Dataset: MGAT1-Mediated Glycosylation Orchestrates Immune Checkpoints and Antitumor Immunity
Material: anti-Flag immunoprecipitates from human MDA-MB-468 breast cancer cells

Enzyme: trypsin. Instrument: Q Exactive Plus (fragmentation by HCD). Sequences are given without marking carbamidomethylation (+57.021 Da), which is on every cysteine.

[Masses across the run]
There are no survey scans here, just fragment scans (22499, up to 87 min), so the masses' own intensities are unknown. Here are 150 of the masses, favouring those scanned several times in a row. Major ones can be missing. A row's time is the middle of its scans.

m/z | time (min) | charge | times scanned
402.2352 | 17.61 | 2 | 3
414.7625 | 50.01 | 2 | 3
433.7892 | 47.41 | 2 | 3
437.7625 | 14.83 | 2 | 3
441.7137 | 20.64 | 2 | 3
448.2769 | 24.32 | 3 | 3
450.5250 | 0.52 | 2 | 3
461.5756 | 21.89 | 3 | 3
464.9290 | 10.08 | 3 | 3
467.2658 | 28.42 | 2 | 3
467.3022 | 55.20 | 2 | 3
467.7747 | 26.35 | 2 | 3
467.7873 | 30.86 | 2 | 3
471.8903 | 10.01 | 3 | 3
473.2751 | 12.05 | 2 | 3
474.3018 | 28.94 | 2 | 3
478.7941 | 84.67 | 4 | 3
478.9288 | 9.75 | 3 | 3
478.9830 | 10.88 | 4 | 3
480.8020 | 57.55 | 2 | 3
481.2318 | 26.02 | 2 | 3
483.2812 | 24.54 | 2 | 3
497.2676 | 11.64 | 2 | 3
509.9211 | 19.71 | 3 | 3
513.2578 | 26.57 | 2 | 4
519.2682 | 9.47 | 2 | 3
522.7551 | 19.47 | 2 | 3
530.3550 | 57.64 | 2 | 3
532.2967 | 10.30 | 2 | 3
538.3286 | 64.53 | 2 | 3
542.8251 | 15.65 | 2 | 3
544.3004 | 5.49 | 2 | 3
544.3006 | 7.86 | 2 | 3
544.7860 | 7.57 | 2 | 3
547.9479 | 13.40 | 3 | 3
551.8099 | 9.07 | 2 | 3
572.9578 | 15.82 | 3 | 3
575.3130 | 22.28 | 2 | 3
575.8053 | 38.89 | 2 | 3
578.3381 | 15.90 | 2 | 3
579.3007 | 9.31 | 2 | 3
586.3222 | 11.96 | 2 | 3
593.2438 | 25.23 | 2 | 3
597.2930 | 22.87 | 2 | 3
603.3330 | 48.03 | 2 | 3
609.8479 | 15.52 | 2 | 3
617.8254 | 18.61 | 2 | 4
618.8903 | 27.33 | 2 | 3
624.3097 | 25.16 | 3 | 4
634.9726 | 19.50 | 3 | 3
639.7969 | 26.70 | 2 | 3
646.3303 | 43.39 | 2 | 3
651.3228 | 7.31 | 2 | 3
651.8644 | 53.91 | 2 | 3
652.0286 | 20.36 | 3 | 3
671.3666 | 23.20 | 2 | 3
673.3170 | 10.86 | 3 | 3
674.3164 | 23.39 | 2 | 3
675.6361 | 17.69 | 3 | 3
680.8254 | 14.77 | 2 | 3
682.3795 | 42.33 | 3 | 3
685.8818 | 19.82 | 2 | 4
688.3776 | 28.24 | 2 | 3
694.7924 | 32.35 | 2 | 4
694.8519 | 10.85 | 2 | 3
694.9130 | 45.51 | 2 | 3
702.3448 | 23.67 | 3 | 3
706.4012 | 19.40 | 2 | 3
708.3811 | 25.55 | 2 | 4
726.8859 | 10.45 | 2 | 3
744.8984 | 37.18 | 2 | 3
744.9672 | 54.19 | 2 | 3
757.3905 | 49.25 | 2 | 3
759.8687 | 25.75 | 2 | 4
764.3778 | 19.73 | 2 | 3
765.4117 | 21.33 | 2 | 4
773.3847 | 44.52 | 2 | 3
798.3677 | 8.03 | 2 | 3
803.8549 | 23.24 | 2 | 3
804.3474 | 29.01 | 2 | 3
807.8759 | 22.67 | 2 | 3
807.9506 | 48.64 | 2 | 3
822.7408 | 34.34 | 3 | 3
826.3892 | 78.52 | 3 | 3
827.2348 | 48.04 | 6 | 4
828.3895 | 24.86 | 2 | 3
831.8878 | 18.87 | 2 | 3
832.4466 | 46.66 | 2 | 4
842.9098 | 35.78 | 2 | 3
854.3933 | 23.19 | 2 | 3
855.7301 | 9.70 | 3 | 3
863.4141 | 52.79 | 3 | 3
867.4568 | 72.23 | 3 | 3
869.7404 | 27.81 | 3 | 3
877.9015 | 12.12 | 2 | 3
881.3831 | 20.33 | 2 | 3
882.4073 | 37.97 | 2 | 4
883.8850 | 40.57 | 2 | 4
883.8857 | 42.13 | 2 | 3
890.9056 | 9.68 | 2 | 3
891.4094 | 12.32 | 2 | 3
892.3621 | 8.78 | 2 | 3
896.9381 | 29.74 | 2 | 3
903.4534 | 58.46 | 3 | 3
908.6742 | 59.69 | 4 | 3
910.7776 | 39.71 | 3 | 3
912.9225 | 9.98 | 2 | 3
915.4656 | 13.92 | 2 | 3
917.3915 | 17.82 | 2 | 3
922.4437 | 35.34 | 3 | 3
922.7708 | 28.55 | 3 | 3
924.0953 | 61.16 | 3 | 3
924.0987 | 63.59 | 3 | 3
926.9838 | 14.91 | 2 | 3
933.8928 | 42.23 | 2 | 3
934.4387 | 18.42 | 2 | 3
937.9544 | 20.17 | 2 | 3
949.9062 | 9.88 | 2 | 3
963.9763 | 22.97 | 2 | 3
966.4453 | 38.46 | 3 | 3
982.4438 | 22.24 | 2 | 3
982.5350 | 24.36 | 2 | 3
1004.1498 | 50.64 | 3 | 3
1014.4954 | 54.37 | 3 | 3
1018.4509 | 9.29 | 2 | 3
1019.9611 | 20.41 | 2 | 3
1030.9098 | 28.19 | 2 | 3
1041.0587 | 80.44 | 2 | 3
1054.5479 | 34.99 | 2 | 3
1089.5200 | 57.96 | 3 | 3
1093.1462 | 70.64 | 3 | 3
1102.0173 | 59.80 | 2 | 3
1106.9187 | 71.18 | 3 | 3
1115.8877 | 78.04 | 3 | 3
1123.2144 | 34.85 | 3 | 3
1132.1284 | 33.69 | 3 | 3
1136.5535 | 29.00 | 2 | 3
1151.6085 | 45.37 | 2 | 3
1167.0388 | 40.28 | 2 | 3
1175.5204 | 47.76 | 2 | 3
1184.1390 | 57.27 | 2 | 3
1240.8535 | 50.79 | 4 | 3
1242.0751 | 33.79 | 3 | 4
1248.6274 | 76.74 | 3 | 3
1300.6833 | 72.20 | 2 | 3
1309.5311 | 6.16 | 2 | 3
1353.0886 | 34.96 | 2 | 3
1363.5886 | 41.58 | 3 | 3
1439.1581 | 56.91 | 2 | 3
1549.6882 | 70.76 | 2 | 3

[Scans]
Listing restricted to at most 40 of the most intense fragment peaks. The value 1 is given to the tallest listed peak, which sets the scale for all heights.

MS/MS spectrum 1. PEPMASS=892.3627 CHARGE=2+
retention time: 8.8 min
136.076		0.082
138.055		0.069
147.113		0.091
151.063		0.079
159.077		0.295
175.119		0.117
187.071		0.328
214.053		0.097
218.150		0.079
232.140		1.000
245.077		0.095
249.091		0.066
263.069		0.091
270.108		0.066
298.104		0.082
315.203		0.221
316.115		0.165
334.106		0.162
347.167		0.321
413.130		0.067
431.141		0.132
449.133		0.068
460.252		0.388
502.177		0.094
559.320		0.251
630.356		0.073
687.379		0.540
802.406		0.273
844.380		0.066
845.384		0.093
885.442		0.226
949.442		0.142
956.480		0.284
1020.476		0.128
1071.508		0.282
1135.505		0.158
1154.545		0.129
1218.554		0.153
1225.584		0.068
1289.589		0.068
Annotation: {"159.077": "a2", "175.119": "y1", "187.071": "b2", "232.140": "y2", "245.077": "internal-ED", "263.069": "internal-M(ox)D", "298.104": "b3-H2O", "316.115": "b3", "334.106": "internal-DAM(ox)", "347.167": "y3", "413.130": "b4-H2O", "431.141": "b4", "449.133": "internal-DAM(ox)D", "460.252": "y4", "502.177": "b5", "559.320": "y5", "630.356": "y6", "687.379": "y7", "802.406": "y8", "885.442": "y9-CH4SO", "949.442": "y9", "956.480": "y10-CH4SO", "1020.476": "y10", "1071.508": "y11-CH4SO", "1135.505": "y11"}
ID: DAEDAM(ox)DAM(ox)DGAVLDGR
Estimated confidence: 99%

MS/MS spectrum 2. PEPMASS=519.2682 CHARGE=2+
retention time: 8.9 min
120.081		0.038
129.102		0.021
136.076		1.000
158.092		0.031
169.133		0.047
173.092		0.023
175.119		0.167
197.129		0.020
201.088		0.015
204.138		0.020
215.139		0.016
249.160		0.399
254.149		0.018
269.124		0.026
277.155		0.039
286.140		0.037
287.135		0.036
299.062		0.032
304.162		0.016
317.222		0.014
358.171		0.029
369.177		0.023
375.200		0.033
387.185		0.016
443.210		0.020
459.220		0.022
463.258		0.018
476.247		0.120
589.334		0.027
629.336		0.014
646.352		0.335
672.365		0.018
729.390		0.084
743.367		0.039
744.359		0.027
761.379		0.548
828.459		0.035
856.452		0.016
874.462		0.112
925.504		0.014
Annotation: {"136.076": "immonium Y", "158.092": "y1-NH3", "173.092": "internal-TA", "175.119": "y1", "197.129": "internal-LT-H2O", "201.088": "internal-AE", "215.139": "internal-LT", "249.160": "a2", "277.155": "b2", "286.140": "internal-LDG", "287.135": "y2-NH3", "304.162": "y2", "358.171": "y3-NH3", "375.200": "y3", "387.185": "internal-DGLT", "459.220": "y4-NH3", "476.247": "y4", "589.334": "y5", "646.352": "y6", "743.367": "y7-H2O", "744.359": "y7-NH3", "761.379": "y7", "856.452": "y8-H2O", "874.462": "y8"}
ID: YLDGLTAER
Estimated confidence: 99%

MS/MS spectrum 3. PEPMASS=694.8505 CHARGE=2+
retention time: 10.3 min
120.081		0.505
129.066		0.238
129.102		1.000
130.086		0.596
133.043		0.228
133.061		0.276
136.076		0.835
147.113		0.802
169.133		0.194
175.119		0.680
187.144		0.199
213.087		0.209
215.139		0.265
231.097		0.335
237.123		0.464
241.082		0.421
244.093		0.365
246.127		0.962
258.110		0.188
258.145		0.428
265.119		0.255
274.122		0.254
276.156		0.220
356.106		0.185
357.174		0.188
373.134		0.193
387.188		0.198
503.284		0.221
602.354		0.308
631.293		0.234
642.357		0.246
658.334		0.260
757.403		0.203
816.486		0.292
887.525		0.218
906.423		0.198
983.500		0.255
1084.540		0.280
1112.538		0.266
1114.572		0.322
Annotation: {"129.102": "y1-H2O", "130.086": "y1-NH3", "147.113": "y1", "231.097": "a2", "241.082": "b2-H2O", "356.106": "b3-H2O", "373.134": "internal-EDQ", "503.284": "y4", "602.354": "y5", "816.486": "y7", "887.525": "y8"}
ID: EEDQATLVEQVK
Estimated confidence: 90%
Probable co-eluting peptide: CLLDRVPEEEK [z=2] - b2 274.122, y2 276.156, y5 631.293, b5 658.334, b6 757.403, b8 983.500, b9 1112.538, y9 1114.572

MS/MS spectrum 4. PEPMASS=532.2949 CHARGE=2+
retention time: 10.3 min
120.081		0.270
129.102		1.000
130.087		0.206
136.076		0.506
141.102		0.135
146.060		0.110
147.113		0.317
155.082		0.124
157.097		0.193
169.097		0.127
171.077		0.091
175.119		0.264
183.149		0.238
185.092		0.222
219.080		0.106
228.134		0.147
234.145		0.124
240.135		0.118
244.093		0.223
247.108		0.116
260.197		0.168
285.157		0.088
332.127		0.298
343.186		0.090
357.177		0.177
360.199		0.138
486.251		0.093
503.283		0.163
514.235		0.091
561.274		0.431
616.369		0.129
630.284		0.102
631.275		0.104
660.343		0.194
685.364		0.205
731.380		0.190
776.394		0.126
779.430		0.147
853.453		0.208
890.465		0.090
Annotation: {"129.102": "a2", "130.087": "y1-NH3", "136.076": "immonium Y", "147.113": "y1", "157.097": "b2", "260.197": "y2", "285.157": "b3", "357.177": "internal-LNE", "486.251": "y4-NH3", "503.283": "y4", "616.369": "y5", "779.430": "y6", "890.465": "y7-NH3"}
ID: GVQYLNEIK
Estimated confidence: 99%

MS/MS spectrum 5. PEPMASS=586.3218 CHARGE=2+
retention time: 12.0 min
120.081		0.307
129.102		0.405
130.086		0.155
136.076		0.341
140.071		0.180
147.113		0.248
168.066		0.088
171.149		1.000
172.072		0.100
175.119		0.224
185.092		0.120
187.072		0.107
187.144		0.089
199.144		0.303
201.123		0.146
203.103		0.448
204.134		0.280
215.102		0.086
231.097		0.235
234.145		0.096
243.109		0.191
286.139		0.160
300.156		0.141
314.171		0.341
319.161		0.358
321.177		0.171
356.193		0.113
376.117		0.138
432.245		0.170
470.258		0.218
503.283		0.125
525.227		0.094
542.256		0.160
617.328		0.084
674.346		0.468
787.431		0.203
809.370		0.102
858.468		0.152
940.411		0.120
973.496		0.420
Annotation: {"129.102": "y1-H2O", "130.086": "y1-NH3", "147.113": "y1", "171.149": "a2", "172.072": "internal-GN", "187.072": "internal-DA", "199.144": "b2", "204.134": "y2", "215.102": "internal-VD", "243.109": "internal-GNA", "286.139": "internal-VDA", "300.156": "internal-DAL", "314.171": "b3", "319.161": "y3", "356.193": "internal-ALGN", "432.245": "y4", "503.283": "y5", "617.328": "y6", "674.346": "y7", "787.431": "y8", "858.468": "y9", "973.496": "y10"}
ID: VVDALGNAIDGK
Estimated confidence: 99%

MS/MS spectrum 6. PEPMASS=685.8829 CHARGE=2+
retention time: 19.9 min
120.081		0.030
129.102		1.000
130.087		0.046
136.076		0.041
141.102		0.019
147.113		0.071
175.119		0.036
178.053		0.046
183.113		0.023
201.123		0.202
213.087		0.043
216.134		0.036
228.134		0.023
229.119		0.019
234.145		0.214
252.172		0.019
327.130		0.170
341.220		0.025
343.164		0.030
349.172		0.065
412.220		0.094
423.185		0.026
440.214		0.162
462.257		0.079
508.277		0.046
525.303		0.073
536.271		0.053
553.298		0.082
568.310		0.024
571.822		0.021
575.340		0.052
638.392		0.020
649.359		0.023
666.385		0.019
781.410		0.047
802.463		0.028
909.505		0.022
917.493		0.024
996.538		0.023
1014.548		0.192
Annotation: {"129.102": "y1-H2O", "130.087": "y1-NH3", "147.113": "y1", "201.123": "a2", "216.134": "y2-H2O", "229.119": "b2", "234.145": "y2", "327.130": "internal-PDN", "341.220": "internal-NLL", "343.164": "internal-DNL", "349.172": "y3", "440.214": "internal-PDNL", "462.257": "y4", "553.298": "internal-PDNLL", "571.822": "y10(2+)", "575.340": "y5", "666.385": "internal-PDNLLL", "802.463": "y7", "909.505": "b8", "917.493": "y8", "996.538": "y9-H2O", "1014.548": "y9"}
ID: DIKPDNLLLDSK
Estimated confidence: 99%

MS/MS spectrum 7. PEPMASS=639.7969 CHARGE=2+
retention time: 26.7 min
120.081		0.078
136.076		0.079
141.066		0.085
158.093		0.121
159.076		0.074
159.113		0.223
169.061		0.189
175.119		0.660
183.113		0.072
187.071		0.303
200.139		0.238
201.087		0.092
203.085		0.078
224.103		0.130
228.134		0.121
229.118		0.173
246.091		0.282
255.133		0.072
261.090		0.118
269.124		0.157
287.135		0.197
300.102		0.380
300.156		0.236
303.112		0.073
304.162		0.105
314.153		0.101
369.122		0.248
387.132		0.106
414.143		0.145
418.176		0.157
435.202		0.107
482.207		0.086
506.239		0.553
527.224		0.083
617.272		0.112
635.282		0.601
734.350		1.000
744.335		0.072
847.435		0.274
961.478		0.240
Annotation: {"158.093": "y1-NH3", "159.076": "a2", "169.061": "b2-H2O", "175.119": "y1", "187.071": "b2", "200.139": "internal-NI-CO", "201.087": "internal-EA", "203.085": "internal-AM", "228.134": "internal-NI", "229.118": "internal-VE", "246.091": "internal-MN", "261.090": "internal-ME", "287.135": "y2-NH3", "300.102": "b3-H2O", "300.156": "internal-VEA", "303.112": "internal-GMN", "304.162": "y2", "414.143": "b4-H2O", "418.176": "y3-NH3", "435.202": "y3", "506.239": "y4", "527.224": "b5-H2O", "617.272": "y5-H2O", "635.282": "y5", "734.350": "y6", "847.435": "y7", "961.478": "y8"}
ID: EGMNIVEAMER
Estimated confidence: 99%

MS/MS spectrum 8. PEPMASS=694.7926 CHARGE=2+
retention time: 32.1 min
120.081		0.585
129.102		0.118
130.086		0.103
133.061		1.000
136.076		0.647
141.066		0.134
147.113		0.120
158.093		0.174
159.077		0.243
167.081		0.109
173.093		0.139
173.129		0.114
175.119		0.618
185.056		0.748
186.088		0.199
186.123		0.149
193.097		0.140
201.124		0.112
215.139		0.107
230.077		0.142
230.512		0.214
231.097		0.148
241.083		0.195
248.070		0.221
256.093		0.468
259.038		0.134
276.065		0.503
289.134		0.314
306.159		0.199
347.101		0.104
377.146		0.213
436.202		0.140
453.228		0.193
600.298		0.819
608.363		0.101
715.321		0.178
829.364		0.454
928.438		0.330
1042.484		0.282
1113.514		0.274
Annotation: {"120.081": "immonium F", "158.093": "y1-NH3", "175.119": "y1", "186.088": "internal-AN", "230.077": "internal-ND", "248.070": "a2", "276.065": "b2", "289.134": "y2-NH3", "306.159": "y2", "347.101": "b3", "377.146": "internal-NDF", "436.202": "y3-NH3", "453.228": "y3", "600.298": "y4", "715.321": "y5", "829.364": "y6", "928.438": "y7", "1042.484": "y8", "1113.514": "y9"}
ID: DCANVNDFFMR
Estimated confidence: 99%

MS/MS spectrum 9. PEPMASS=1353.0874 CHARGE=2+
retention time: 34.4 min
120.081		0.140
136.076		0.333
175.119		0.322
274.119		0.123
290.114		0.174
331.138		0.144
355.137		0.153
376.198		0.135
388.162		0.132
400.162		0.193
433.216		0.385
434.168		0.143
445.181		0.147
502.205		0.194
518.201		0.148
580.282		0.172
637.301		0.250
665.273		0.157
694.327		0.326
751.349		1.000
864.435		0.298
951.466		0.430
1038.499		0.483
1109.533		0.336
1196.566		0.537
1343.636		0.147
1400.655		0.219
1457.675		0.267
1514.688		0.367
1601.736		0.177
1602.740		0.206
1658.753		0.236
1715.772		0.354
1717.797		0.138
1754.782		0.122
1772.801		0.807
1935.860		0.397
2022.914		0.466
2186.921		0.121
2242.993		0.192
Annotation: {"120.081": "immonium F", "136.076": "immonium Y", "175.119": "y1", "376.198": "y4", "433.216": "y5", "445.181": "b6-H2O", "502.205": "b7-H2O", "580.282": "y6", "637.301": "y7", "665.273": "b8-H2O", "694.327": "y8", "751.349": "y9", "864.435": "y10", "951.466": "y11", "1038.499": "y12", "1109.533": "y13", "1196.566": "y14", "1343.636": "y15", "1400.655": "y16", "1457.675": "y17", "1514.688": "y18", "1601.736": "y19", "1602.740": "y19 iso1", "1658.753": "y20", "1715.772": "y21", "1754.782": "y22-H2O", "1772.801": "y22", "1935.860": "y23", "2242.993": "y26"}
ID: GGGGSFGYSYGGGSGGGFSASSLGGGFGGGSR
Estimated confidence: 99%

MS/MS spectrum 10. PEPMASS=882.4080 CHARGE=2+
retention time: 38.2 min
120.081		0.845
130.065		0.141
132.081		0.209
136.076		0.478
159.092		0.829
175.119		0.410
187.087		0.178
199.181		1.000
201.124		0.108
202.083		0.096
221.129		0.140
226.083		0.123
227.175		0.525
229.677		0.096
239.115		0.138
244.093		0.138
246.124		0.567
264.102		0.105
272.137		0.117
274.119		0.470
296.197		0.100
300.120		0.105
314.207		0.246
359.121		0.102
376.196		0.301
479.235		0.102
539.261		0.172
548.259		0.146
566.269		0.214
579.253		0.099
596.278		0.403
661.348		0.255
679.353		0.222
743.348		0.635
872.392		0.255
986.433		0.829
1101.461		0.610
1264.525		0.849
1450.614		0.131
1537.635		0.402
Annotation: {"120.081": "immonium F", "136.076": "immonium Y", "159.092": "immonium W", "175.119": "y1", "199.181": "a2", "201.124": "internal-IS", "202.083": "internal-SN", "226.083": "internal-NE-H2O", "227.175": "b2", "244.093": "internal-NE", "246.124": "internal-SW-CO", "272.137": "y2-NH3", "274.119": "internal-SW", "296.197": "b3-H2O", "314.207": "b3", "359.121": "internal-DNE", "376.196": "y3", "539.261": "y4", "579.253": "y5-NH3", "596.278": "y5", "743.348": "y6", "872.392": "y7", "986.433": "y8", "1101.461": "y9", "1264.525": "y10", "1450.614": "y11", "1537.635": "y12"}
ID: LISWYDNEFGYSNR
Estimated confidence: 99%

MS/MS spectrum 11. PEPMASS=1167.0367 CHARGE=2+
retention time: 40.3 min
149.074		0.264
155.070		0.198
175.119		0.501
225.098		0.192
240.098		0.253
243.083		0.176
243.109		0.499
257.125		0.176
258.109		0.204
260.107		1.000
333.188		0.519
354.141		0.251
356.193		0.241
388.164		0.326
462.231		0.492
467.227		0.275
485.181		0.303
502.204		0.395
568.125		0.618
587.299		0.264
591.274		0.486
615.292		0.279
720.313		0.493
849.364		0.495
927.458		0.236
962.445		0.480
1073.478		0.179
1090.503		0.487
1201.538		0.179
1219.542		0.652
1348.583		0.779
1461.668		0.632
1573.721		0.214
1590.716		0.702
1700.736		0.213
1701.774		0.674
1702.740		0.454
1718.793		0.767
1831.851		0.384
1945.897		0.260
Annotation: {"175.119": "y1", "240.098": "internal-QE-H2O", "243.083": "b2-NH3", "243.109": "internal-QN", "257.125": "internal-QQ", "258.109": "internal-QE", "260.107": "b2", "333.188": "y3", "356.193": "internal-QNI", "388.164": "b3", "462.231": "y4", "485.181": "b4-NH3", "502.204": "b4", "587.299": "a5", "591.274": "y5", "615.292": "b5", "720.313": "y6", "849.364": "y7", "962.445": "y8", "1073.478": "y9-NH3", "1090.503": "y9", "1201.538": "y10-H2O", "1219.542": "y10", "1348.583": "y11", "1461.668": "y12", "1590.716": "y13", "1718.793": "y14", "1831.851": "y15", "1945.897": "y16"}
ID: MQQNIQELEEQLEEEESAR
Estimated confidence: 99%

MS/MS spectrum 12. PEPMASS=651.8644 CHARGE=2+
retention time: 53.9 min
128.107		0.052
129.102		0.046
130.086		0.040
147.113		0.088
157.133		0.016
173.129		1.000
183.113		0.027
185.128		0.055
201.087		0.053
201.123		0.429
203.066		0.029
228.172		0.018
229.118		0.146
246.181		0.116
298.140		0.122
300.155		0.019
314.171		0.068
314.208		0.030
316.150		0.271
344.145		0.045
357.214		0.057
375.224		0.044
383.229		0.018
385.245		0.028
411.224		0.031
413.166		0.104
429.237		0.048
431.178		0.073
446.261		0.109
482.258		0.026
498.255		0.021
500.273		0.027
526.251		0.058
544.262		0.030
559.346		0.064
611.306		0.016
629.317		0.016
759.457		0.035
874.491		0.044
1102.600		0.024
Annotation: {"129.102": "y1-H2O", "130.086": "y1-NH3", "147.113": "y1", "157.133": "internal-IA-CO", "173.129": "a2", "183.113": "b2-H2O", "185.128": "internal-IA", "201.087": "internal-AE", "201.123": "b2", "203.066": "internal-DS", "228.172": "y2-H2O", "229.118": "internal-LD", "246.181": "y2", "298.140": "b3-H2O", "300.155": "internal-AEV", "314.171": "internal-IAE", "314.208": "internal-SII", "316.150": "b3", "344.145": "internal-DLD", "357.214": "y3-H2O", "375.224": "y3", "385.245": "internal-SIIA", "411.224": "b4-H2O", "429.237": "b4", "431.178": "internal-DLDS", "446.261": "y4", "526.251": "b5-H2O", "544.262": "b5", "559.346": "y5", "759.457": "y7", "874.491": "y8", "1102.600": "y10"}
ID: SLDLDSIIAEVK
Estimated confidence: 99%

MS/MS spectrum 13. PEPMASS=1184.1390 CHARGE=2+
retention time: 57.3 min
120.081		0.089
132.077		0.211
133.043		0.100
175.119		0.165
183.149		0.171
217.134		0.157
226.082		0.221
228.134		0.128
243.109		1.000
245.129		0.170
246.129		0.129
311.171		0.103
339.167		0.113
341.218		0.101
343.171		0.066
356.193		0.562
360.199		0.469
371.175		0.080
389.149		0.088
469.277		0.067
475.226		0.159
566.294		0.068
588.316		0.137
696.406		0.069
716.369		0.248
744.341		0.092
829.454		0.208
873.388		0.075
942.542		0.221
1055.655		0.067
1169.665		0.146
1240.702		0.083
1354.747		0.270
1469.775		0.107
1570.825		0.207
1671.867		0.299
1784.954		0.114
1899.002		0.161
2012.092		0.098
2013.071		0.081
Annotation: {"175.119": "y1", "226.082": "b2-NH3", "228.134": "internal-LN", "243.109": "b2", "339.167": "b3-NH3", "341.218": "internal-ILN", "343.171": "y3-NH3", "356.193": "b3", "360.199": "y3", "469.277": "b4", "475.226": "y4", "566.294": "b5-NH3", "588.316": "y5", "696.406": "b6", "716.369": "y6", "829.454": "y7", "942.542": "y8", "1169.665": "y10", "1240.702": "y11", "1354.747": "y12", "1469.775": "y13", "1570.825": "y14", "1671.867": "y15", "1784.954": "y16", "1899.002": "y17", "2012.092": "y18"}
ID: NQILNLTTDNANILLQIDNAR
Estimated confidence: 99%

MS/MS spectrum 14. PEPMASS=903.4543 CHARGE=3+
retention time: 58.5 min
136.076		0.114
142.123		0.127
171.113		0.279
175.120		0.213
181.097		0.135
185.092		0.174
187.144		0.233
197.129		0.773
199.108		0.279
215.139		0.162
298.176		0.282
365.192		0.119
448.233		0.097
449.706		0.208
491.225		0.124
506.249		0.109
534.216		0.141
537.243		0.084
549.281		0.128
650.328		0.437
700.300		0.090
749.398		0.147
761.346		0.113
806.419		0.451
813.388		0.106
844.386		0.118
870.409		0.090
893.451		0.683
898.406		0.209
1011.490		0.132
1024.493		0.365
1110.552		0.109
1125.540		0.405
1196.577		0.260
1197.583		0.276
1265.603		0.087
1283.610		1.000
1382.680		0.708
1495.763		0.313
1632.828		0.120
Annotation: {"136.076": "immonium Y", "171.113": "internal-TP-CO", "175.120": "y1", "181.097": "internal-TP-H2O", "187.144": "a2", "197.129": "b2-H2O", "199.108": "internal-TP", "215.139": "b2", "298.176": "b3-H2O", "365.192": "internal-LNH", "448.233": "y3", "534.216": "internal-PTYGD", "549.281": "y4", "650.328": "y5", "749.398": "y6", "806.419": "y7", "893.451": "y8", "1024.493": "y9", "1125.540": "y10", "1196.577": "y11", "1197.583": "y11 iso1", "1265.603": "y12-H2O", "1283.610": "y12", "1382.680": "y13", "1495.763": "y14", "1632.828": "y15"}
ID: LTTPTYGDLNHLVSATMSGVTTCLR
Estimated confidence: 99%

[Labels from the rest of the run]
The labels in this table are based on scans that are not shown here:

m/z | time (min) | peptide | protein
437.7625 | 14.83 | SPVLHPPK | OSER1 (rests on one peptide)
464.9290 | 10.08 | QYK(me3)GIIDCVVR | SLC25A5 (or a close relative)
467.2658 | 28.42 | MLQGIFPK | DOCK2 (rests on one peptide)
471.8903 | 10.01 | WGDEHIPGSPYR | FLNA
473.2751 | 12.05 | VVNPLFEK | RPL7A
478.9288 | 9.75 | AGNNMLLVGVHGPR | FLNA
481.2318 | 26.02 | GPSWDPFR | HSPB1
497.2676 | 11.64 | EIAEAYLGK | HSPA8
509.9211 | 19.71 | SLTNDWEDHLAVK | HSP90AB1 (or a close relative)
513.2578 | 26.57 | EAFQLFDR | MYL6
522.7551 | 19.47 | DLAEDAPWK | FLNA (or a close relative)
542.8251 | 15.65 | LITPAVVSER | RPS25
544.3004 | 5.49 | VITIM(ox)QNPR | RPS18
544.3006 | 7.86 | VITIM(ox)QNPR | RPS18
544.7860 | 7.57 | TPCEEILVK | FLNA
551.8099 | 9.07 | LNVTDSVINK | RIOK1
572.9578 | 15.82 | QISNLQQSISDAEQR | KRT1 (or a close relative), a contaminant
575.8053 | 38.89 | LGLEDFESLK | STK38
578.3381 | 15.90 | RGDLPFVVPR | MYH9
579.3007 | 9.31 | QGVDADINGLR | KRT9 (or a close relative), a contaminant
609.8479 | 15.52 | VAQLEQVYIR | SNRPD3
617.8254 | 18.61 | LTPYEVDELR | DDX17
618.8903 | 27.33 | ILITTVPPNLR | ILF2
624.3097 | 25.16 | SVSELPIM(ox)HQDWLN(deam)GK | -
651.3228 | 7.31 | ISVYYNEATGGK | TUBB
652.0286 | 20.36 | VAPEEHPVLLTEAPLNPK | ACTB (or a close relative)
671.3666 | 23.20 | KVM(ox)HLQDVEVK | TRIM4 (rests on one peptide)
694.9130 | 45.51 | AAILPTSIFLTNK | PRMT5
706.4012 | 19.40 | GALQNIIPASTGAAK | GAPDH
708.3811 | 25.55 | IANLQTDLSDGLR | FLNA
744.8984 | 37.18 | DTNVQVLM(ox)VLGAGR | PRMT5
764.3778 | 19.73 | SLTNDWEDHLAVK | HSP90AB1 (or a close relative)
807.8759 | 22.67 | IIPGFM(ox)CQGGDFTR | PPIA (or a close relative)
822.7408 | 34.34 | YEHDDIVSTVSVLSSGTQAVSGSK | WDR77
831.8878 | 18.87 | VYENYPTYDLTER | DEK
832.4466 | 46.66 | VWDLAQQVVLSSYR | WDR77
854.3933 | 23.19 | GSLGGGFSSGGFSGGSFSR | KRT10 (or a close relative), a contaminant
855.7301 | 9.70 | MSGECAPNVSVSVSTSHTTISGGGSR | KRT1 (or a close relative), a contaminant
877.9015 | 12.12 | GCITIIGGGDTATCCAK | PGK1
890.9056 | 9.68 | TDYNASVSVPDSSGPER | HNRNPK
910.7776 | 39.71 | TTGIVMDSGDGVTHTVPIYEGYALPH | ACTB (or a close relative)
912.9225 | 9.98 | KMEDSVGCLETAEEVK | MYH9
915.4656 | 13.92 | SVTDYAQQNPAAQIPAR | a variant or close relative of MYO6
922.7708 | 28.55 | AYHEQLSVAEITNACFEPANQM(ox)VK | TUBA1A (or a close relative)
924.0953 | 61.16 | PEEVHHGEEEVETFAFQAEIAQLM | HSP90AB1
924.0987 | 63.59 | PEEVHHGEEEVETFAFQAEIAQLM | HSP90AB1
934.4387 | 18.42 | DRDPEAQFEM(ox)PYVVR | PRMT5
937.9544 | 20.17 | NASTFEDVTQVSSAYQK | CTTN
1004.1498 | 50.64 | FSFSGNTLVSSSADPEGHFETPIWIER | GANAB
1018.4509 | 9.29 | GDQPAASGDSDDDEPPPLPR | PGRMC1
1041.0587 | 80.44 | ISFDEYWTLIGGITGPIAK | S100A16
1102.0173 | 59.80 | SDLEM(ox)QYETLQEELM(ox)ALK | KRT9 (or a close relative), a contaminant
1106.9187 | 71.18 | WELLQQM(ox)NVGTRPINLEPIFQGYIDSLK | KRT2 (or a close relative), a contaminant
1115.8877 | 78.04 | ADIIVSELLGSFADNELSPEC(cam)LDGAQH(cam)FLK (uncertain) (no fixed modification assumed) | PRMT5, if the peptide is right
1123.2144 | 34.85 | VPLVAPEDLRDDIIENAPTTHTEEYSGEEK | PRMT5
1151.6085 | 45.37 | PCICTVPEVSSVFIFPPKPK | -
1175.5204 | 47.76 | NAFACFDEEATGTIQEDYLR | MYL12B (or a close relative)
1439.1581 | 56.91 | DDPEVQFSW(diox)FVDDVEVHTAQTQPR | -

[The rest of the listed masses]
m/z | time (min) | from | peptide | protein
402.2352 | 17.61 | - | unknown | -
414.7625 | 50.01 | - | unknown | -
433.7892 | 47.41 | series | probably an ethoxylated polymer, one of a series 44.026 Da apart in neutral mass | -
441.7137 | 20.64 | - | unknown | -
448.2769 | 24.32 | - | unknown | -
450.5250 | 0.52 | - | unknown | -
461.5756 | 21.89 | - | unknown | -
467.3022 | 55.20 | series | probably an ethoxylated polymer, one of a series 44.026 Da apart in neutral mass | -
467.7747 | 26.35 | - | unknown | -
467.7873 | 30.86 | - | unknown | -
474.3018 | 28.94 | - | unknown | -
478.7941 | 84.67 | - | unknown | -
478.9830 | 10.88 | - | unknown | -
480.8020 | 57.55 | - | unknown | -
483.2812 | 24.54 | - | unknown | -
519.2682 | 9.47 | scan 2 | YLDGLTAER | KRT2 (or a close relative), a contaminant
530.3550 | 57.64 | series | probably an ethoxylated polymer, one of a series 44.026 Da apart in neutral mass | -
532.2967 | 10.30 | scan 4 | GVQYLNEIK | EEF2
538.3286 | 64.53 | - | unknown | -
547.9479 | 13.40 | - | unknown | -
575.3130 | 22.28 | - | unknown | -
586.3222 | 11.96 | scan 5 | VVDALGNAIDGK | ATP5F1A
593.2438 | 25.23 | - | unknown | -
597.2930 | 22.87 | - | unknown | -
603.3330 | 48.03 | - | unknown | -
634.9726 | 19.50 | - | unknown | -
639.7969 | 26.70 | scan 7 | EGMNIVEAMER | PPIA
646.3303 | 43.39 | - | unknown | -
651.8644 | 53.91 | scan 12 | SLDLDSIIAEVK | KRT1 (or a close relative), a contaminant
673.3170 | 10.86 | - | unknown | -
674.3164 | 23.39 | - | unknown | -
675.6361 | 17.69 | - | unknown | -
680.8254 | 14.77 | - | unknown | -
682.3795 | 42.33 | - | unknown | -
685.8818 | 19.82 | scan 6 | DIKPDNLLLDSK | STK38
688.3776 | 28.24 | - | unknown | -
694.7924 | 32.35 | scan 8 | DCANVNDFFMR | RIOK1
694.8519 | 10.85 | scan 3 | EEDQATLVEQVK | RSRC1
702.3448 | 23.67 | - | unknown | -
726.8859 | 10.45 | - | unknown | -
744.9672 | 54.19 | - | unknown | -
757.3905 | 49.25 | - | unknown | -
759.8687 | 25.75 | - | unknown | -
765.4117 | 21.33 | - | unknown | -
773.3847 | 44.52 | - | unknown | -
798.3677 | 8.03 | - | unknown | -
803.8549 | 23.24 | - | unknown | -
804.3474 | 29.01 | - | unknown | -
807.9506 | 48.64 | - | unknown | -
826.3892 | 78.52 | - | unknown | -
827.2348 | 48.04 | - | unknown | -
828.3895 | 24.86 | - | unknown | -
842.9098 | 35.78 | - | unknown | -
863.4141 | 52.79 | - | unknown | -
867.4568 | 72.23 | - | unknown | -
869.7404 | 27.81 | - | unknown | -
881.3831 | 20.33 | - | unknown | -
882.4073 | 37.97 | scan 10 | LISWYDNEFGYSNR | GAPDH
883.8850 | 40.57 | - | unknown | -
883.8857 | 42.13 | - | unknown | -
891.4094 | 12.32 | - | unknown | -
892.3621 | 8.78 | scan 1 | DAEDAM(ox)DAM(ox)DGAVLDGR | SRSF2
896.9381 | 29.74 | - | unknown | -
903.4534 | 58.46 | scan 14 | LTTPTYGDLNHLVSATMSGVTTCLR | TUBB (or a close relative)
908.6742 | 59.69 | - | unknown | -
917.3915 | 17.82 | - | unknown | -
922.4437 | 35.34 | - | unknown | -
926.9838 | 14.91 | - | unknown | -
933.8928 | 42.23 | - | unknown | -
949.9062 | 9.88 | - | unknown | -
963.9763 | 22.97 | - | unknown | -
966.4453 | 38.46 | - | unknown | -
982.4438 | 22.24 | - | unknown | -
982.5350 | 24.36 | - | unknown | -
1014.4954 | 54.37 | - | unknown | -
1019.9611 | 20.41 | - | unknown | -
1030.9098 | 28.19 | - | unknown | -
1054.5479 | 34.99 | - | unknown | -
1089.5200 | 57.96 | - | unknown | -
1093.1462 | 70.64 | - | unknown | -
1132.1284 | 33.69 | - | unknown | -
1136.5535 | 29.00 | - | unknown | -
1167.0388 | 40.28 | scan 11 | MQQNIQELEEQLEEEESAR | MYH9
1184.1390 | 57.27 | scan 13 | NQILNLTTDNANILLQIDNAR | KRT10 (or a close relative), a contaminant
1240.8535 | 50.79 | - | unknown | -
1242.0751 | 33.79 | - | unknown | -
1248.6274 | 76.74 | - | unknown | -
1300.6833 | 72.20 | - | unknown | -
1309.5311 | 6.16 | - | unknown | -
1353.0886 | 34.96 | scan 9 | GGGGSFGYSYGGGSGGGFSASSLGGGFGGGSR | KRT9 (or a close relative), a contaminant
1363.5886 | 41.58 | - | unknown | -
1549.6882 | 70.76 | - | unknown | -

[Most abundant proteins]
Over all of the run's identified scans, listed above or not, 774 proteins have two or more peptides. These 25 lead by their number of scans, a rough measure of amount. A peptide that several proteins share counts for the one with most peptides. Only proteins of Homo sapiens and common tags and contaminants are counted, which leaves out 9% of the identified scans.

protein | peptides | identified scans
Actin, cytoplasmic 1 (ACTB, P60709) | 35 | 329
Protein arginine N-methyltransferase 5 (PRMT5, O14744) | 56 | 310
Myosin-9 (MYH9, P35579) | 76 | 300
Keratin, type II cytoskeletal 1 (KRT1, P04264), a common contaminant | 32 | 246
Keratin, type I cytoskeletal 9 (KRT9, P35527), a common contaminant | 28 | 137
Protease 1 (P15636, Achromobacter lyticus), a common contaminant | 17 | 136
Methylosome protein WDR77 (WDR77, Q9BQA1) | 12 | 135
Tubulin beta chain (TUBB, P07437) | 34 | 131
Keratin, type I cytoskeletal 10 (KRT10, P13645), a common contaminant | 26 | 116
Filamin-A (FLNA, P21333) | 60 | 113
Tubulin alpha-1C chain (TUBA1C, Q9BQE3) | 21 | 98
Clathrin heavy chain 1 (CLTC, Q00610) | 54 | 92
Elongation factor 1-alpha 1 (EEF1A1, P68104) (or a close relative) | 22 | 84
Serine/threonine-protein kinase 38 (STK38, Q15208) | 23 | 83
Heat shock protein HSP 90-beta (HSP90AB1, P08238) | 24 | 79
Serine/threonine-protein kinase RIO1 (RIOK1, Q9BRS2) | 17 | 66
Serine/arginine-rich splicing factor 2 (SRSF2, Q01130) | 5 | 66
Fatty acid synthase (FASN, P49327) | 45 | 64
E3 ubiquitin-protein ligase TRIM21 (TRIM21, P19474) | 16 | 55
Keratin, type II cytoskeletal 2 epidermal (KRT2, P35908), a common contaminant | 20 | 53
Zinc finger Ran-binding domain-containing protein 2 (ZRANB2, O95218) | 15 | 45
Myosin regulatory light chain 12B (MYL12B, O14950) | 11 | 45
Myosin light polypeptide 6 (MYL6, P60660) | 10 | 45
Immunoglobulin kappa variable 2D-26 (IGKV2D-26, A0A0A0MRZ7) (or a close relative) | 2 | 45
Neuroblast differentiation-associated protein AHNAK (AHNAK, Q09666) | 41 | 44